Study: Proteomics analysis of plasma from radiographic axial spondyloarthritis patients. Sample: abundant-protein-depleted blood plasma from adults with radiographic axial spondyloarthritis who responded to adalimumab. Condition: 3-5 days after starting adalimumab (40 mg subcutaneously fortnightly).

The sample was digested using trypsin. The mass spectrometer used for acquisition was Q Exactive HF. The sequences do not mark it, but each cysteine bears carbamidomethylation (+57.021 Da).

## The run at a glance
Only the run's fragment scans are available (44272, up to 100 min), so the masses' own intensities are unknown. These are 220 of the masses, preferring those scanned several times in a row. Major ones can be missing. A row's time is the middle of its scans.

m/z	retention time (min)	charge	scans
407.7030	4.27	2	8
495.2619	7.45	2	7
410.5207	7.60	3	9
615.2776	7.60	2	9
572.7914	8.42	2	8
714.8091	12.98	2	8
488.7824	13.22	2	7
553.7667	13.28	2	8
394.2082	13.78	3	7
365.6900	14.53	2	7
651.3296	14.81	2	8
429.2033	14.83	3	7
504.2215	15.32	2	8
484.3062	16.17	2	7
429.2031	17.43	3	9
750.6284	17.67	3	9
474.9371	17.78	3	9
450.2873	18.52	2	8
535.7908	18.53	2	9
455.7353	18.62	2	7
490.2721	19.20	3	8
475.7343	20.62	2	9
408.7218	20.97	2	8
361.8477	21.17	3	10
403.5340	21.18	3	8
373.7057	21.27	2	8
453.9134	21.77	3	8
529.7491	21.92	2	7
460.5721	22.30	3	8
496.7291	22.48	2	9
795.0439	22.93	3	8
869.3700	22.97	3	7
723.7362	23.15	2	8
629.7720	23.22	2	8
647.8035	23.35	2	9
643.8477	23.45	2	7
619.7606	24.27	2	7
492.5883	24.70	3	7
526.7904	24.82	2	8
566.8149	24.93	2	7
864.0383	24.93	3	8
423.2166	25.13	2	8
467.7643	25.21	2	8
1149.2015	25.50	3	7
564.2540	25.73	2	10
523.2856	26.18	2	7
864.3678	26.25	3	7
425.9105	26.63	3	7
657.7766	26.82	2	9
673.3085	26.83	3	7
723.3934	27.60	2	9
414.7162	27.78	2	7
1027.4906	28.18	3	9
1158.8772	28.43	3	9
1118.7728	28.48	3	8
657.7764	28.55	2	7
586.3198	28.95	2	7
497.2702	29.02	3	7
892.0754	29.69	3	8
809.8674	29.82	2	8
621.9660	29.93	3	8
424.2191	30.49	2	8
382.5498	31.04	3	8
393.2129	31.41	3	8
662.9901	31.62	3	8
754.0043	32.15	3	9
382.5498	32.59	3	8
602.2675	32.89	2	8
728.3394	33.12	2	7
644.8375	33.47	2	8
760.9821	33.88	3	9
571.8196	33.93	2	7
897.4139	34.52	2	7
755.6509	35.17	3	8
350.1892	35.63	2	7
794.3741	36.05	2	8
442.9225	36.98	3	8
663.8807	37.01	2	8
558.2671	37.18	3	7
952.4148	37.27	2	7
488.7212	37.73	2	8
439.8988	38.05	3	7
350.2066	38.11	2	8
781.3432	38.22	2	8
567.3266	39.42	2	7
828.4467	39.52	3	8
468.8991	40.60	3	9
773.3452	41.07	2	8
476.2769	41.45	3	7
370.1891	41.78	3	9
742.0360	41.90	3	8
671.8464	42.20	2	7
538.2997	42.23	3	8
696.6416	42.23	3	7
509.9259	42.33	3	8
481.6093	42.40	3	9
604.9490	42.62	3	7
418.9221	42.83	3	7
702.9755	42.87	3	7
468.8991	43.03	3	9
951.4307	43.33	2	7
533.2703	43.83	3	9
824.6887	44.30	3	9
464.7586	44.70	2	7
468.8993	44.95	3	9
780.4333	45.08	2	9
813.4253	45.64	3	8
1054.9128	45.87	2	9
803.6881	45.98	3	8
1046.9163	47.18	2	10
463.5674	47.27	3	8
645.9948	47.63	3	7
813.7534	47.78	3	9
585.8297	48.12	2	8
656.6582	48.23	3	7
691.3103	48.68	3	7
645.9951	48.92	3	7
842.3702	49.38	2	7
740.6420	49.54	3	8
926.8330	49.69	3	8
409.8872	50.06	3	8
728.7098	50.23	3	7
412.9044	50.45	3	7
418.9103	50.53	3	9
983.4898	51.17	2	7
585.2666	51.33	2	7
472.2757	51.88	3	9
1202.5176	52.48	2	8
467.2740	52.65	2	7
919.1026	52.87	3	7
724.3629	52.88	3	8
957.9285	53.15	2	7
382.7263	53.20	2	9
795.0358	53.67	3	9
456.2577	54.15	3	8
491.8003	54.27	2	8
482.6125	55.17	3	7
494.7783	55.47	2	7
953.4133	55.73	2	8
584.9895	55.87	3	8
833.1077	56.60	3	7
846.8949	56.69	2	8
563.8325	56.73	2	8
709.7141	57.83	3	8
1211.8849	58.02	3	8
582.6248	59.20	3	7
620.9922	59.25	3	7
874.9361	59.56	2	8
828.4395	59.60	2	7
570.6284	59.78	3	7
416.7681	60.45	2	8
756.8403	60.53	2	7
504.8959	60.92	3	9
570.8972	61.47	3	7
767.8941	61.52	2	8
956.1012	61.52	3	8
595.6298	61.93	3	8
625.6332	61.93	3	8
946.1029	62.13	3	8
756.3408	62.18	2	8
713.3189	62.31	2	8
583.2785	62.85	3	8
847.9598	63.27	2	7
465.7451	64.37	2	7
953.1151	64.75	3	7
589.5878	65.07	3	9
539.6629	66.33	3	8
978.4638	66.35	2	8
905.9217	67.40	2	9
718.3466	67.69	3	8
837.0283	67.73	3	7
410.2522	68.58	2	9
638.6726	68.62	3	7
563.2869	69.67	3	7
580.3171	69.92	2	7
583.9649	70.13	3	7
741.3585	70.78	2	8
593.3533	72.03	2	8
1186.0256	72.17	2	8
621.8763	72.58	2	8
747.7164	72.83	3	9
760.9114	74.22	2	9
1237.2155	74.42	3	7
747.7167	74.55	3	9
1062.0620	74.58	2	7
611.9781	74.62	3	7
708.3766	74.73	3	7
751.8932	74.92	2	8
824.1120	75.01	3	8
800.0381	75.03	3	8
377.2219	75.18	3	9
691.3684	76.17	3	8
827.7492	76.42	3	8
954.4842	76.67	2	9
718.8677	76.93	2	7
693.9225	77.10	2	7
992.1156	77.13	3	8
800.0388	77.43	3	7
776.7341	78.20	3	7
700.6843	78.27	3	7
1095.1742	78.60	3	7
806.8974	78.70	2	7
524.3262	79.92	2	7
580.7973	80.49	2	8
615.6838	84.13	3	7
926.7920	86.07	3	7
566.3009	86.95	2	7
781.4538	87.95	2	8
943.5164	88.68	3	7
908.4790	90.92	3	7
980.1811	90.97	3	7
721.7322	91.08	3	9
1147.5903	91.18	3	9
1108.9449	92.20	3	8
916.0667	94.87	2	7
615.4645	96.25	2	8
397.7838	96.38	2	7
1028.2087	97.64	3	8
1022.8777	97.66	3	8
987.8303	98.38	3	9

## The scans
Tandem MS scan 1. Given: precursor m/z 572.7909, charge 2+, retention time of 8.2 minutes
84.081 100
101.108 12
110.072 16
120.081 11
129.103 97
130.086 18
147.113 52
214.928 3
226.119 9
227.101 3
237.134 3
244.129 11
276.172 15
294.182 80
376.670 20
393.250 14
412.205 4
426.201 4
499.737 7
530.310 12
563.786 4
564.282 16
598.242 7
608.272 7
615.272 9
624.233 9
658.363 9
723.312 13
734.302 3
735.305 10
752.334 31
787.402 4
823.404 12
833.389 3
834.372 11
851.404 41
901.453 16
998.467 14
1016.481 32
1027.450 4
Peak identities: K-NH3 immonium at 84.081; y1-H2O at 129.103; y2 at 294.182; y1 at 147.113; b7 at 851.404; y8 at 1016.481; b6 at 752.334; b6++ at 376.670; y1-NH3 at 130.086; y7 at 901.453; p-NH3++ at 564.282; H immonium at 110.072; y2-H2O at 276.172; b8 at 998.467; y3 at 393.250; a1 at 101.108; a7 at 823.404; y4 at 530.310; b7-NH3 at 834.372; b2 at 244.129; F immonium at 120.081; b6-NH3 at 735.305; b5 at 615.272; b2-H2O at 226.119; y5 at 658.363; b8++ at 499.737; b5-NH3 at 598.242; b7++ at 426.201; p-H2O++ at 563.786; y6 at 787.402; int. HV at 237.134; b7-H2O at 833.389; b2-NH3 at 227.101
Call: KDNEQHVFK, probability 99%
Source protein: Complement factor B (CFB, P00751)

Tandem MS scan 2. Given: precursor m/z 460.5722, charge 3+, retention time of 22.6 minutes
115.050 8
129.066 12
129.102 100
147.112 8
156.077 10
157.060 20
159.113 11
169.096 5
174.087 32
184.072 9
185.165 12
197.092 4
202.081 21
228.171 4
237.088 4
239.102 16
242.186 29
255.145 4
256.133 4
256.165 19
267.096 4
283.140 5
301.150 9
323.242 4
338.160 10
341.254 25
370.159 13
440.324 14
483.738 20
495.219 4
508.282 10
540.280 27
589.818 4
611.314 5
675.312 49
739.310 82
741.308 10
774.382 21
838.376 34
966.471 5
Peak identities: y1-H2O at 129.102; y6 at 739.310; y6-CH4SO at 675.312; y7 at 838.376; a2 at 174.087; y9++ at 540.280; int. VIK at 341.254; b2 at 202.081; y7-CH4SO at 774.382; y8++ at 483.738; int. VIKV at 440.324; y6++ at 370.159; y6-CH4SO++ at 338.160; y9-CH4SO++ at 508.282; b2-H2O at 184.072; b3 at 301.150; y1 at 147.112; y8 at 966.471; b3-H2O at 283.140; y4 at 495.219; y10++ at 589.818
Call: NSVIKVPM[+15.9949]M[+15.9949]NSK, probability 99%
Source protein: Plasma protease C1 inhibitor (SERPING1, P05155)

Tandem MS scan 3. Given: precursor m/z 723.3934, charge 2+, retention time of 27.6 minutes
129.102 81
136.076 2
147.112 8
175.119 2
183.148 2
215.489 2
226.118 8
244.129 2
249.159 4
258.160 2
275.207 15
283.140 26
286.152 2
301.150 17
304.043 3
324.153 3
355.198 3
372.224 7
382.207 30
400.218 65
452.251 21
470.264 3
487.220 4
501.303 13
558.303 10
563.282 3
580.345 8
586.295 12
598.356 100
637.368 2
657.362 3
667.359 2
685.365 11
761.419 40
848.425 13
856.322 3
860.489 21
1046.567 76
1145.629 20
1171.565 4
Peak identities: y5 at 598.356; y1-H2O at 129.102; y8 at 1046.567; b4 at 400.218; y6 at 761.419; b4-H2O at 382.207; b3-H2O at 283.140; y7 at 860.489; int. PPEK at 452.251; y9 at 1145.629; b3 at 301.150; y2 at 275.207; b7 at 848.425; y4 at 501.303; b5 at 586.295; b6 at 685.365; a5 at 558.303; y1 at 147.112; y5-H2O at 580.345; a4 at 372.224; b10 at 1171.565; int. YPPE at 487.220; int. PPE at 324.153; int. PEK at 355.198; Y immonium at 136.076; b6-H2O at 667.359; y10++ at 637.368; int. DK at 244.129
Call: GDKVWVYPPEKK, probability 99%
Source protein: Hemopexin (HPX, P02790)

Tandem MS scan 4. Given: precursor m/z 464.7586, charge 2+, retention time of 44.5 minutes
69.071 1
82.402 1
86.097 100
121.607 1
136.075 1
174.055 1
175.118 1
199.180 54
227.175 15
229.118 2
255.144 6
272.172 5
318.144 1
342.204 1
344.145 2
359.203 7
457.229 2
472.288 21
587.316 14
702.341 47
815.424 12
Peak identities: L/I immonium at 86.097; a2 at 199.180; y6 at 702.341; y4 at 472.288; b2 at 227.175; y5 at 587.316; y7 at 815.424; y3 at 359.203; y2-NH3 at 255.144; y2 at 272.172; int. LD at 229.118; int. LDD at 344.145; b4 at 457.229; y1 at 175.118; b3 at 342.204
Call: ILDDLSPR, probability 99%
Source protein: Inter-alpha-trypsin inhibitor heavy chain H4 (ITIH4, Q14624)

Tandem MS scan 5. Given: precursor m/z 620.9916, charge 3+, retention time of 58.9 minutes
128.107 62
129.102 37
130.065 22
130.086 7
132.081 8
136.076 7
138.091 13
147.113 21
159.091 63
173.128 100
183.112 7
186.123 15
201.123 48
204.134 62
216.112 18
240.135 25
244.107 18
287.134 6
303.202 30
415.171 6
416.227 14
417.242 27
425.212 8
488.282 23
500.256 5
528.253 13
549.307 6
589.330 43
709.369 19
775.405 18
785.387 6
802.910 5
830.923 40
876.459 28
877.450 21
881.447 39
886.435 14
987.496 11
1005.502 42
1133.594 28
Peak identities: a2 at 173.128; W immonium at 159.091; y2 at 204.134; b2 at 201.123; y6 at 589.330; y9 at 1005.502; y15++ at 830.923; y16++ at 881.447; y1-H2O at 129.102; y3 at 303.202; y10 at 1133.594; y8 at 876.459; y4 at 417.242; b3-H2O at 240.135; y5 at 488.282; y1 at 147.113; y13++ at 709.369; int. GW-CO at 216.112; y7 at 775.405; int. GW at 244.107; y2-H2O at 186.123; y9-H2O at 987.496; b2-H2O at 183.112; y1-NH3 at 130.086; int. TAN at 287.134; int. GWGN at 415.171
Call: VTGWGNLKETWTANVGK, probability 99%
Source protein: Prothrombin (F2, P00734)

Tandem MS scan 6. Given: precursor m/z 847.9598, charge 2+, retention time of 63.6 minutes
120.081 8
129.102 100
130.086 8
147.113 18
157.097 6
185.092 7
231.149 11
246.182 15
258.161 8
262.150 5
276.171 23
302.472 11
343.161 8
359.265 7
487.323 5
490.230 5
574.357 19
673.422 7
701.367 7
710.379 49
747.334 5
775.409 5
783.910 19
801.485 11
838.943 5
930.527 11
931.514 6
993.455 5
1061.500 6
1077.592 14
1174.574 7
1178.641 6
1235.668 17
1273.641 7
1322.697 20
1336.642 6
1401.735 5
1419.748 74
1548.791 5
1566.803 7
Peak identities: y1-H2O at 129.102; y13 at 1419.748; y13++ at 710.379; b2 at 276.171; y12 at 1322.697; y14++ at 783.910; y5 at 574.357; y1 at 147.113; y11 at 1235.668; y2 at 246.182; y9 at 1077.592; y8 at 930.527; y7 at 801.485; int. PSGT at 343.161; b2-H2O at 258.161; y1-NH3 at 130.086; F immonium at 120.081; y6 at 673.422; int. PS at 185.092; y13-H2O++ at 701.367; y14 at 1566.803; y3 at 359.265; b12 at 1336.642; y10 at 1178.641; int. PS-CO at 157.097; y13-H2O at 1401.735; int. PSGTF at 490.230; y4 at 487.323; b14 at 1548.791
Call: KFPSGTFEQVSQLVK, probability 99%
Source protein: Vitamin D-binding protein (GC, P02774)

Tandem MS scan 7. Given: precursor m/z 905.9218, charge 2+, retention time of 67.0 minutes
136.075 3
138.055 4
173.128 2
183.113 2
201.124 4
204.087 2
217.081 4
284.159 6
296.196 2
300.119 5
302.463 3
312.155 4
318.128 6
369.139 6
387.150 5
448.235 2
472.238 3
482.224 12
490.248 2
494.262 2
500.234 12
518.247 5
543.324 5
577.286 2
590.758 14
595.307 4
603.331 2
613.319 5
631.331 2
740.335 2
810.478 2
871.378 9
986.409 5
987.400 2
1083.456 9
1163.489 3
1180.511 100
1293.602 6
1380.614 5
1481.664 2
Peak identities: y9 at 1180.511; y9++ at 590.758; b5-H2O at 500.234; y6 at 871.378; y8 at 1083.456; y10 at 1293.602; int. SET at 318.128; y11 at 1380.614; y7 at 986.409; b6-H2O at 613.319; int. SET-H2O at 300.119; b5 at 518.247; b2 at 201.124; int. SE at 217.081; b3-H2O at 312.155; y9-NH3 at 1163.489; Y immonium at 136.075; a6 at 603.331; a2 at 173.128; y5 at 740.335; b6 at 631.331; y12 at 1481.664; b2-H2O at 183.113; y3 at 448.235; a5 at 490.248; y4 at 577.286
Call: ISETSLPPDMYECLR, probability 99%
Source protein: Lumican (LUM, P51884)

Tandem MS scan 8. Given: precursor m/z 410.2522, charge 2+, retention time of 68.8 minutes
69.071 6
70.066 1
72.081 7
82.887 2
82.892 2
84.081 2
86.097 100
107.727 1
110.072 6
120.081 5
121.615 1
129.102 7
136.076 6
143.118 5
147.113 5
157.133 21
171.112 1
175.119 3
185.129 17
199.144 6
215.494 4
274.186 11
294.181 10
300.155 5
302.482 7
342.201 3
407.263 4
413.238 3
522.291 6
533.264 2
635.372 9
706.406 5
Peak identities: L/I immonium at 86.097; a2 at 157.133; b2 at 185.129; y2 at 294.181; y5 at 635.372; y1-H2O at 129.102; y4 at 522.291; F immonium at 120.081; y1 at 147.113; y6 at 706.406; int. AID at 300.155; y3 at 407.263; int. IDL at 342.201; b4 at 413.238; K-NH3 immonium at 84.081
Call: IAIDLFK, probability 99%
Source protein: Heparin cofactor 2 (SERPIND1, P05546)

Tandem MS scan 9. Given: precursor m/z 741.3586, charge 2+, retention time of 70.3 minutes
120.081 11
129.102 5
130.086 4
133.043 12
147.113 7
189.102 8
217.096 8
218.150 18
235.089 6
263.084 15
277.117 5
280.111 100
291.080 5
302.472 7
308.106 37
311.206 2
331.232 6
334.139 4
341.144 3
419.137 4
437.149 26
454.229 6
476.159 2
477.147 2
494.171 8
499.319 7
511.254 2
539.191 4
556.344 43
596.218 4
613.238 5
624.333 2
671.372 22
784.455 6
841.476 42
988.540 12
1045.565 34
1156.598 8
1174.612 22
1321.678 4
Peak identities: a2 at 280.111; y6 at 556.344; y9 at 841.476; b2 at 308.106; y11 at 1045.565; b3 at 437.149; y12 at 1174.612; y7 at 671.372; y2 at 218.150; y10 at 988.540; a1 at 133.043; F immonium at 120.081; b4 at 494.171; y12-H2O at 1156.598; y5 at 499.319; y1 at 147.113; y8 at 784.455; y3 at 331.232; int. FE at 277.117; y1-H2O at 129.102; b3-H2O at 419.137; y1-NH3 at 130.086; y13 at 1321.678; int. FEG at 334.139; int. DGPA at 341.144; b4-H2O at 476.159
Call: CFEGFGIDGPAIAK, probability 99%
Source protein: Complement factor H (CFH, P08603)

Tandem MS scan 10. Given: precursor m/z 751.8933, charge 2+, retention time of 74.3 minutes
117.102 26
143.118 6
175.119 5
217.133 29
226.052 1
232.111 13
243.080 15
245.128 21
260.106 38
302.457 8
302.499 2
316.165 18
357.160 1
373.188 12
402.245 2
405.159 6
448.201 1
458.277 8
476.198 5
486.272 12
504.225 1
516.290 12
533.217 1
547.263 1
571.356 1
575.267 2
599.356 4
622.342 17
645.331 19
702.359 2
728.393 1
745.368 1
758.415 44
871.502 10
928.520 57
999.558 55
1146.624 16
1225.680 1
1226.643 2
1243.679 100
Peak identities: y12 at 1243.679; y9 at 928.520; y10 at 999.558; y7 at 758.415; b2 at 260.106; int. PF-CO at 217.133; int. PF at 245.128; y6 at 645.331; int. PFA at 316.165; y12++ at 622.342; y11 at 1146.624; a2 at 232.111; int. PFAG at 373.188; y5 at 516.290; int. PFAGI at 486.272; y8 at 871.502; int. CPF at 405.159; int. CPFA at 476.198; y1 at 175.119; int. PFAGIL at 599.356; b5 at 575.267; y4 at 402.245; y13++ at 702.359; y12-NH3 at 1226.643; b4 at 504.225; b3 at 357.160; b7 at 745.368
Call: VCPFAGILENGAVR, probability 99%
Source protein: Beta-2-glycoprotein 1 (APOH, P02749)

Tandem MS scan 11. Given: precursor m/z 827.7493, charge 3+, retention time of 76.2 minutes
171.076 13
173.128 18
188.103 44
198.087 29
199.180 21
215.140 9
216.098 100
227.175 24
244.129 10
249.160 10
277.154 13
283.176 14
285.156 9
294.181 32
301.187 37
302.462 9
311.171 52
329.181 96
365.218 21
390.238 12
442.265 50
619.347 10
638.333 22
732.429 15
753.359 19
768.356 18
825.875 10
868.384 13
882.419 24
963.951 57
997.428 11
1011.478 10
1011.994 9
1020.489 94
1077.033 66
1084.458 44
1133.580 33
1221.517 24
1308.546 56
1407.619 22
Peak identities: b2 at 216.098; b3 at 329.181; y17++ at 1020.489; y18++ at 1077.033; y16++ at 963.951; y11 at 1308.546; b3-H2O at 311.171; b4 at 442.265; a2 at 188.103; y9 at 1084.458; a3 at 301.187; y19++ at 1133.580; y2 at 294.181; b2-H2O at 198.087; y10 at 1221.517; int. LI at 227.175; y15++ at 882.419; y12 at 1407.619; y5 at 638.333; int. LI-CO at 199.180; y3 at 365.218; y6 at 753.359; y13++ at 768.356; y2-NH3 at 277.154; y7 at 868.384; int. IIY at 390.238; y8 at 997.428; int. DK at 244.129; y14++ at 825.875; y17-H2O++ at 1011.478; int. TL at 215.140
Call: NTLIIYLDKVSHSEDDCLAFK, probability 99%
Source protein: Complement C3 (C3, P01024)

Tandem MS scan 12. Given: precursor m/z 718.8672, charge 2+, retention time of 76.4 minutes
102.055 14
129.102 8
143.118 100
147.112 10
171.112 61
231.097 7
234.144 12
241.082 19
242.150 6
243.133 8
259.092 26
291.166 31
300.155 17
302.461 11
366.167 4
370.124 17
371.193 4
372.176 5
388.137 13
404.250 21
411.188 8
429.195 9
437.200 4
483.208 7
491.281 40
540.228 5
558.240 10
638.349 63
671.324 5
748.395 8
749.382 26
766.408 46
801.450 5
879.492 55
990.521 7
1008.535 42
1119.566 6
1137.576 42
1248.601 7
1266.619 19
Peak identities: a2 at 143.118; y6 at 638.349; b2 at 171.112; y8 at 879.492; y7 at 766.408; y10 at 1137.576; y9 at 1008.535; y5 at 491.281; y3 at 291.166; int. EE at 259.092; y7-NH3 at 749.382; y4 at 404.250; y11 at 1266.619; int. EE-H2O at 241.082; int. EEE-H2O at 370.124; b3 at 300.155; E immonium at 102.055; int. EEE at 388.137; y2 at 234.144; y1 at 147.112; b5 at 558.240; b4 at 429.195; y7-H2O at 748.395; y1-H2O at 129.102; b4-H2O at 411.188; int. LE at 243.133; y9-H2O at 990.521; int. EE-CO at 231.097; y11-H2O at 1248.601; y10-H2O at 1119.566; int. LQ at 242.150; b5-H2O at 540.228; int. LEE at 372.176; b6 at 671.324; int. ELQ at 371.193
Call: GLEEELQFSLGSK, probability 99%
Source protein: Complement C4-A (C4A, P0C0L4) (or a close relative)

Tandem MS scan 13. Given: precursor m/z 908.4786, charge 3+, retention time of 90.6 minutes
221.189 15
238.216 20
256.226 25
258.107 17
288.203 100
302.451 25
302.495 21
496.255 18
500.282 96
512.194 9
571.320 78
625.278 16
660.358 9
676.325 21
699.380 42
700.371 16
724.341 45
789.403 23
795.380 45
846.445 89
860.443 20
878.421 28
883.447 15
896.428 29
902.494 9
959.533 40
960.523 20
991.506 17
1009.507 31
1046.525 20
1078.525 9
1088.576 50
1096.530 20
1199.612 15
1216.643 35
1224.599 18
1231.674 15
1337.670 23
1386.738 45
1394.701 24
Peak identities: y2 at 288.203; y4 at 500.282; y7 at 846.445; y5 at 571.320; y9 at 1088.576; y12 at 1386.738; b6 at 724.341; b7 at 795.380; y6 at 699.380; y8 at 959.533; y10 at 1216.643; b9 at 1009.507; b8 at 896.428; b8-H2O at 878.421; b13 at 1394.701; b12 at 1337.670; b10 at 1096.530; b9-H2O++ at 496.255; b11 at 1224.599; b9-H2O at 991.506; int. QE at 258.107; b5 at 625.278; y10-NH3 at 1199.612; b4 at 512.194; b10-H2O at 1078.525
Call: HQMDLVATLSQLGLQELFQAPDLR, probability 99%
Source protein: Alpha-2-antiplasmin (SERPINF2, P08697)

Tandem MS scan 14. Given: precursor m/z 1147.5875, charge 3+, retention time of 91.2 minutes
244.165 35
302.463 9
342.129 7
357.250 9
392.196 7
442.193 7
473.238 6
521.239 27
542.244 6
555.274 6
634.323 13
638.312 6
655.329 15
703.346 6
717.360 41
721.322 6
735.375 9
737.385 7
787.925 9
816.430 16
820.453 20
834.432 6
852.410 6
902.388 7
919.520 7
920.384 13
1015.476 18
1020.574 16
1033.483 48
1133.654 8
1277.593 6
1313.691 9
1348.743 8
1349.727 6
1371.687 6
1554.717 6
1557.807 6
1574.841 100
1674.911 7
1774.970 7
Peak identities: y14 at 1574.841; b9 at 1033.483; y2 at 244.165; int. PFFE at 521.239; y7 at 820.453; b9-H2O at 1015.476; y9 at 1020.574; int. PEDSLI at 655.329; int. PFFEI at 634.323; int. PFFEIT at 735.375; y14++ at 787.925; y3 at 357.250; y12 at 1348.743; y10 at 1133.654; b8-H2O at 902.388; int. PED at 342.129; y16 at 1774.970; int. PFF at 392.196; int. SQPE at 442.193; y8 at 919.520; int. PESQL at 555.274; y14-NH3 at 1557.807; b11 at 1277.593; int. PEDSL at 542.244
Call: YSQPEDSLIPFFEITVPESQLTVSQFTLPK, probability 90%
Source protein: Apolipoprotein B-100 (APOB, P04114)

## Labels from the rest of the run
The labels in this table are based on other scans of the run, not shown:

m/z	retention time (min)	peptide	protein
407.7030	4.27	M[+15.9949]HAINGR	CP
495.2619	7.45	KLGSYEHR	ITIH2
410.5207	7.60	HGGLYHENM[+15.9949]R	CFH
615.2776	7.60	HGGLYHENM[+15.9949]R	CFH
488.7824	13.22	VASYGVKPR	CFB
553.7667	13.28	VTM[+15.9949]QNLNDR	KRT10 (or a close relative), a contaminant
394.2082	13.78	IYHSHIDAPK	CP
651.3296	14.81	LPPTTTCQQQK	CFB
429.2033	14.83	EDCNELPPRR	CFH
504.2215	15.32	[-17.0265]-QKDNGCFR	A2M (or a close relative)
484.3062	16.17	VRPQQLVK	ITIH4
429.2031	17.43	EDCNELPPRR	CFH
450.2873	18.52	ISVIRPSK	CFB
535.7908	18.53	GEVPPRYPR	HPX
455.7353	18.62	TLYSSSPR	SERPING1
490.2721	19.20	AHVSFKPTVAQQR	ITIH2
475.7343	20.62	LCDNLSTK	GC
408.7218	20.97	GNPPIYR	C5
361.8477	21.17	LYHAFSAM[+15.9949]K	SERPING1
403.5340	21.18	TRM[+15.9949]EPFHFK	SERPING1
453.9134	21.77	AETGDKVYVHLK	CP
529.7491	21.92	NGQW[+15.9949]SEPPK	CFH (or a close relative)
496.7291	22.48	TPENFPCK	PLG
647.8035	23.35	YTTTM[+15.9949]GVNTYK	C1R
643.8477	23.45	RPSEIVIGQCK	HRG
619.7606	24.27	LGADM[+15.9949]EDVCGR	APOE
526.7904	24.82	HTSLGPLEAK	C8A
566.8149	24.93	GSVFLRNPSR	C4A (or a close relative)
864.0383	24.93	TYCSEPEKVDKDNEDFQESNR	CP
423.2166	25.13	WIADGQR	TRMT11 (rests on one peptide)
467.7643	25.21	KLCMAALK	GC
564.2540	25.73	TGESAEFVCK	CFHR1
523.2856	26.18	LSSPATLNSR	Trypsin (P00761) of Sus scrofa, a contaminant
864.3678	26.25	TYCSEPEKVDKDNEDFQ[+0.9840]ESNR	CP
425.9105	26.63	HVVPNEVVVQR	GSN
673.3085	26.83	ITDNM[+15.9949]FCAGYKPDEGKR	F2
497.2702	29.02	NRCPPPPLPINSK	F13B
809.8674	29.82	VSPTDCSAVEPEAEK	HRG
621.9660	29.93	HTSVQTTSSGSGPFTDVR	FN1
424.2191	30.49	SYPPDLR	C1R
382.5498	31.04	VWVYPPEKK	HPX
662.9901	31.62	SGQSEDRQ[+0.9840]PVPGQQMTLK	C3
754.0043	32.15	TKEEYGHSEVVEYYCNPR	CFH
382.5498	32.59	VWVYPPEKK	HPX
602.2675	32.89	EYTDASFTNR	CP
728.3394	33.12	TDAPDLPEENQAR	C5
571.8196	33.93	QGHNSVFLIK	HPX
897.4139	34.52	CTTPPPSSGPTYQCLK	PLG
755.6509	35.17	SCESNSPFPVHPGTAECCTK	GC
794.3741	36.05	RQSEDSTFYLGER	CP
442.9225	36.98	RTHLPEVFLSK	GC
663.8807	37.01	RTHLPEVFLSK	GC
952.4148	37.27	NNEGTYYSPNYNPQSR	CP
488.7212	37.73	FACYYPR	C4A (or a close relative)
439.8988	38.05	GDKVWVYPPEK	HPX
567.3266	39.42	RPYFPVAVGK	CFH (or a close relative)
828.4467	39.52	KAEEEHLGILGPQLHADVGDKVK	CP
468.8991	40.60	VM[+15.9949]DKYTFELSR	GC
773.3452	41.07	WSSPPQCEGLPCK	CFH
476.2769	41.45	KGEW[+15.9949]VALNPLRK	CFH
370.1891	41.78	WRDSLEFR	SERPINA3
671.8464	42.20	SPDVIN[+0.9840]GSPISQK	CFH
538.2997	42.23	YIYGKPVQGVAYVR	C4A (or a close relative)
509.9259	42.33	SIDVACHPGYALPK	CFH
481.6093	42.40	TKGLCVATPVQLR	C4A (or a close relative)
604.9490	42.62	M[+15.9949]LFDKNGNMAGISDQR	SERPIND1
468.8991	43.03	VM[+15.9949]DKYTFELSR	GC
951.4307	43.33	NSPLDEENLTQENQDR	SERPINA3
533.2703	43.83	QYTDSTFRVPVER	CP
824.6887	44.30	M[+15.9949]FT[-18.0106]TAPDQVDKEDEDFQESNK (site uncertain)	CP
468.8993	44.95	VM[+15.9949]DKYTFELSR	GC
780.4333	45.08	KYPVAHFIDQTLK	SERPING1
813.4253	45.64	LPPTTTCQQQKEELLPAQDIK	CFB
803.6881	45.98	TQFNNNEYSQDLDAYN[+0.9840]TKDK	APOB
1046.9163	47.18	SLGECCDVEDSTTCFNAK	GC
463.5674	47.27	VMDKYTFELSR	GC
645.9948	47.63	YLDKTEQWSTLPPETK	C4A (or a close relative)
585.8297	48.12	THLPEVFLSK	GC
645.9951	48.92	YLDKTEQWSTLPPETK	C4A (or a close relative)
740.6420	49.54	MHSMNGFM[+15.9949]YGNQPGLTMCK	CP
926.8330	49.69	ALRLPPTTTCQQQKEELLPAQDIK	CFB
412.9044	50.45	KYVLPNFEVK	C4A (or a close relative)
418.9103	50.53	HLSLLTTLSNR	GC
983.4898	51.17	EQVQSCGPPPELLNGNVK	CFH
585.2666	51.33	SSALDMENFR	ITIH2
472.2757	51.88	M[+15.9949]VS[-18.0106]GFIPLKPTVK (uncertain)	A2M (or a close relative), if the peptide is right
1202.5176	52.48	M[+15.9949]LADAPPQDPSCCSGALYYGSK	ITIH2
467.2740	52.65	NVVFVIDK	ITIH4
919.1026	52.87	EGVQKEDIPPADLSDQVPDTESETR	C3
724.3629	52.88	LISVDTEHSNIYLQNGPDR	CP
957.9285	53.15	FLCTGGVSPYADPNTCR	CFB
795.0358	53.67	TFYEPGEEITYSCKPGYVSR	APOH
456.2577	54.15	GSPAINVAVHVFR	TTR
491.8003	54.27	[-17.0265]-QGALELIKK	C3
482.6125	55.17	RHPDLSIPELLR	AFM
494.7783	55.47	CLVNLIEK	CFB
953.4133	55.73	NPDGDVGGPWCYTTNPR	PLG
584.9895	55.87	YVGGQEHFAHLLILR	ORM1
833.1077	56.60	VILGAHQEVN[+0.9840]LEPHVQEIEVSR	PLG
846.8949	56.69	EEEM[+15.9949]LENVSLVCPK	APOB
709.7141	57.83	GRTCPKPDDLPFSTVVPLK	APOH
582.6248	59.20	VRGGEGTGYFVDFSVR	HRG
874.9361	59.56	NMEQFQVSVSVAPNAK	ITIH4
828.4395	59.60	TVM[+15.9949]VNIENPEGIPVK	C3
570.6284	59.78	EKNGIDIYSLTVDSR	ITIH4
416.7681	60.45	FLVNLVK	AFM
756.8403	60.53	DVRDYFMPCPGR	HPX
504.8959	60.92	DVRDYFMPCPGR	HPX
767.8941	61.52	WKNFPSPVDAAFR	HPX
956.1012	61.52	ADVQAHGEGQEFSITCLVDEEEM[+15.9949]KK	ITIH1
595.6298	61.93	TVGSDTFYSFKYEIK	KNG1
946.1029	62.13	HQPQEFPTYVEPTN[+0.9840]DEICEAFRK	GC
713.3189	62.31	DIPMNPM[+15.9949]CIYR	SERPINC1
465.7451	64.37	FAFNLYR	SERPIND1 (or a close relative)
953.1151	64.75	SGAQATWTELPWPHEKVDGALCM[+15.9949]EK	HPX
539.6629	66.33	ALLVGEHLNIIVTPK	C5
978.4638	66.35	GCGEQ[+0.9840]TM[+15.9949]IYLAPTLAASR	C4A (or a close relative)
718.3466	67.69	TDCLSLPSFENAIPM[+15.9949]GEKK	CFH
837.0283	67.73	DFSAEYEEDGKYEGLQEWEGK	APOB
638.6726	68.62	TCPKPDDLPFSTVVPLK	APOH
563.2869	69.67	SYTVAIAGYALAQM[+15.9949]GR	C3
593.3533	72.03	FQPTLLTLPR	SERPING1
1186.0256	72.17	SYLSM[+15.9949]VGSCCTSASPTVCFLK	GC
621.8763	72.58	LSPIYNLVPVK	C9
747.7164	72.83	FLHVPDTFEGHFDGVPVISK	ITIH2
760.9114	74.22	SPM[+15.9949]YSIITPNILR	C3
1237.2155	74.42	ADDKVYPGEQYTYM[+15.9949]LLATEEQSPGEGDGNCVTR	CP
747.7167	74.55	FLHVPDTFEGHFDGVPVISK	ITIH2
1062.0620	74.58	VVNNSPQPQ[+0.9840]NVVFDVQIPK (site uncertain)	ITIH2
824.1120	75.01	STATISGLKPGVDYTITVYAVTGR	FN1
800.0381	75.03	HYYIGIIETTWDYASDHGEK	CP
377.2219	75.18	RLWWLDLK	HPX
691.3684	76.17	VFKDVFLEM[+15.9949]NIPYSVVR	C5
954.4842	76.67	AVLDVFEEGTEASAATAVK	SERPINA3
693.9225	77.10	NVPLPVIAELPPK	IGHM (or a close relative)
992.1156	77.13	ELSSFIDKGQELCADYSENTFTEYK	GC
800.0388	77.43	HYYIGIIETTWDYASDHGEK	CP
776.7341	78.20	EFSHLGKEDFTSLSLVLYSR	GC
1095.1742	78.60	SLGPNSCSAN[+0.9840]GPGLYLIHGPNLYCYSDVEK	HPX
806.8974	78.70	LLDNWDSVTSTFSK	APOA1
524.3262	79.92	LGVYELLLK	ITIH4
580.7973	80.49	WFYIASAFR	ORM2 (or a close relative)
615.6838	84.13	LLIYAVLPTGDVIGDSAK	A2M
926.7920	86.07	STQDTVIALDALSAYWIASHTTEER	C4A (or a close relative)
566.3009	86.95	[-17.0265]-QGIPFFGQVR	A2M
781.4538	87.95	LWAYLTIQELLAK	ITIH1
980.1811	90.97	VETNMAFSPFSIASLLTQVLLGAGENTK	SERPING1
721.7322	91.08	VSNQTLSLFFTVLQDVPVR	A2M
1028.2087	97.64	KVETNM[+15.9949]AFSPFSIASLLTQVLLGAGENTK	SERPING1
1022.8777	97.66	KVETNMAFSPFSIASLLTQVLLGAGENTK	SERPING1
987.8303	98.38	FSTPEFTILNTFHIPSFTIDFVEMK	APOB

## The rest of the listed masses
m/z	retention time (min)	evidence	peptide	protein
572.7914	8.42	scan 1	KDNEQHVFK	CFB
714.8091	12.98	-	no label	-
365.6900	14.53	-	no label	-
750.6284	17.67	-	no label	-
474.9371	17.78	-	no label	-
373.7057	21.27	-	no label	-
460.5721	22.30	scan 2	NSVIKVPM[+15.9949]M[+15.9949]NSK	SERPING1
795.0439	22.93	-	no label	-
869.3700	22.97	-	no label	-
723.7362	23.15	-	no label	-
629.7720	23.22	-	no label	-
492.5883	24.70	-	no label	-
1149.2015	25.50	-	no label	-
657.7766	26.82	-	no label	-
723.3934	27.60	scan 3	GDKVWVYPPEKK	HPX
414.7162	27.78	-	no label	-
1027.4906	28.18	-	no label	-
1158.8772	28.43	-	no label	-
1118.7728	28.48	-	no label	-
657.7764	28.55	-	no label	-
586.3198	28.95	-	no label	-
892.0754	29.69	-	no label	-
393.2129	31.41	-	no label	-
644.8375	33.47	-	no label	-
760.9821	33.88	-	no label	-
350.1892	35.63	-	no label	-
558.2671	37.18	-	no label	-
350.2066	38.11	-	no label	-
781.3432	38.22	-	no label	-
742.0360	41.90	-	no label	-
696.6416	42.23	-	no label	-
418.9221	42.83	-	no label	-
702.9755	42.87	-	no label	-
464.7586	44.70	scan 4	ILDDLSPR	ITIH4
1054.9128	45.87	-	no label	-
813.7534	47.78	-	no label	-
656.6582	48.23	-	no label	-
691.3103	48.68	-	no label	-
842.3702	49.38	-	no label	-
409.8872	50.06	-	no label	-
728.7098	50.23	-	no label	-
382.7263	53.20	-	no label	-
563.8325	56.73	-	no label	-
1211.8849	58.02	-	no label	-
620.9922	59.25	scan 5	VTGWGNLKETWTANVGK	F2
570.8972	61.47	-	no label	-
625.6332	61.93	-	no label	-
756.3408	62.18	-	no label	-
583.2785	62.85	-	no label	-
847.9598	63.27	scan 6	KFPSGTFEQVSQLVK	GC
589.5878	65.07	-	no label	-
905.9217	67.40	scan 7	ISETSLPPDMYECLR	LUM
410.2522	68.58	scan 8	IAIDLFK	SERPIND1
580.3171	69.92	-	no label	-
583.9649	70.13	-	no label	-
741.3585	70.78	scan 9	CFEGFGIDGPAIAK	CFH
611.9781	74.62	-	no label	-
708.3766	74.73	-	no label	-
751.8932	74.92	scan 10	VCPFAGILENGAVR	APOH
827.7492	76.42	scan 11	NTLIIYLDKVSHSEDDCLAFK	C3
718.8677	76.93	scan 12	GLEEELQFSLGSK	C4A (or a close relative)
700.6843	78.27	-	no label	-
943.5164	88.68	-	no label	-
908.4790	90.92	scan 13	HQMDLVATLSQLGLQELFQAPDLR	SERPINF2
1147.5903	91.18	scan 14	YSQPEDSLIPFFEITVPESQLTVSQFTLPK	APOB
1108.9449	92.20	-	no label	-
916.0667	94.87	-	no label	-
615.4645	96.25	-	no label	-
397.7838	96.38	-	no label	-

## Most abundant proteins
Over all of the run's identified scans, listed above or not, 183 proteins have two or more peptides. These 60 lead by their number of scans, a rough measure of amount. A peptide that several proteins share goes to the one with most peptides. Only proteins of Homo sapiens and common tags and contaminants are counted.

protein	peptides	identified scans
Complement factor H (CFH, P08603)	111	1005
Complement C3 (C3, P01024)	192	997
Alpha-2-macroglobulin (A2M, P01023)	159	825
Complement C4-A (C4A, P0C0L4)	117	824
Apolipoprotein B-100 (APOB, P04114)	250	795
Hemopexin (HPX, P02790)	57	793
Ceruloplasmin (CP, P00450)	90	665
Plasminogen (PLG, P00747)	78	526
Vitamin D-binding protein (GC, P02774)	57	479
Inter-alpha-trypsin inhibitor heavy chain H2 (ITIH2, P19823)	46	373
Complement factor B (CFB, P00751)	66	342
Plasma protease C1 inhibitor (SERPING1, P05155)	29	313
Inter-alpha-trypsin inhibitor heavy chain H1 (ITIH1, P19827)	44	312
Complement C5 (C5, P01031)	87	301
Inter-alpha-trypsin inhibitor heavy chain H4 (ITIH4, Q14624)	54	285
Fibronectin (FN1, P02751)	89	254
Apolipoprotein A-I (APOA1, P02647)	39	209
Alpha-1-antichymotrypsin (SERPINA3, P01011)	30	187
Beta-2-glycoprotein 1 (APOH, P02749)	25	186
Antithrombin-III (SERPINC1, P01008)	34	182
Vitronectin (VTN, P04004)	20	176
Gelsolin (GSN, P06396)	38	175
Histidine-rich glycoprotein (HRG, P04196)	33	154
Prothrombin (F2, P00734)	32	144
Afamin (AFM, P43652)	45	143
Kininogen-1 (KNG1, P01042)	32	142
Thrombospondin-1 (THBS1, P07996)	50	132
Alpha-1B-glycoprotein (A1BG, P04217)	24	115
Complement C1r subcomponent (C1R, P00736)	39	114
Complement C1s subcomponent (C1S, P09871)	33	113
Complement component C6 (C6, P13671)	40	110
Heparin cofactor 2 (SERPIND1, P05546)	24	106
Plasma kallikrein (KLKB1, P03952)	40	105
Complement component C9 (C9, P02748)	37	105
Keratin, type II cytoskeletal 1 (KRT1, P04264), a common contaminant	34	105
Complement component C8 beta chain (C8B, P07358)	33	100
Complement component C7 (C7, P10643)	39	99
C4b-binding protein alpha chain (C4BPA, P04003)	29	96
Keratin, type I cytoskeletal 10 (KRT10, P13645), a common contaminant	30	88
Apolipoprotein(a) (LPA, P08519)	29	87
Coagulation factor XIII B chain (F13B, P05160)	28	87
Trypsin (P00761, Sus scrofa), a common contaminant	6	85
Inter-alpha-trypsin inhibitor heavy chain H3 (ITIH3, Q06033)	27	81
Keratin, type II cytoskeletal 2 epidermal (KRT2, P35908), a common contaminant	36	70
Coagulation factor XII (F12, P00748)	21	70
Protein AMBP (AMBP, P02760)	14	69
Complement factor I (CFI, P05156)	25	67
Transthyretin (TTR, P02766)	15	67
Clusterin (CLU, P10909)	25	66
Apolipoprotein E (APOE, P02649)	23	64
Alpha-2-antiplasmin (SERPINF2, P08697)	16	63
Complement component C8 alpha chain (C8A, P07357)	22	61
Retinol-binding protein 4 (RBP4, P02753)	14	61
Serotransferrin (TF, P02787)	36	59
Complement C2 (C2, P06681)	31	58
Zinc-alpha-2-glycoprotein (AZGP1, P25311)	18	56
Lumican (LUM, P51884)	15	46
Apolipoprotein A-IV (APOA4, P06727)	23	45
Keratin, type I cytoskeletal 9 (KRT9, P35527), a common contaminant	17	45
Insulin-like growth factor-binding protein complex acid labile subunit (IGFALS, P35858)	20	41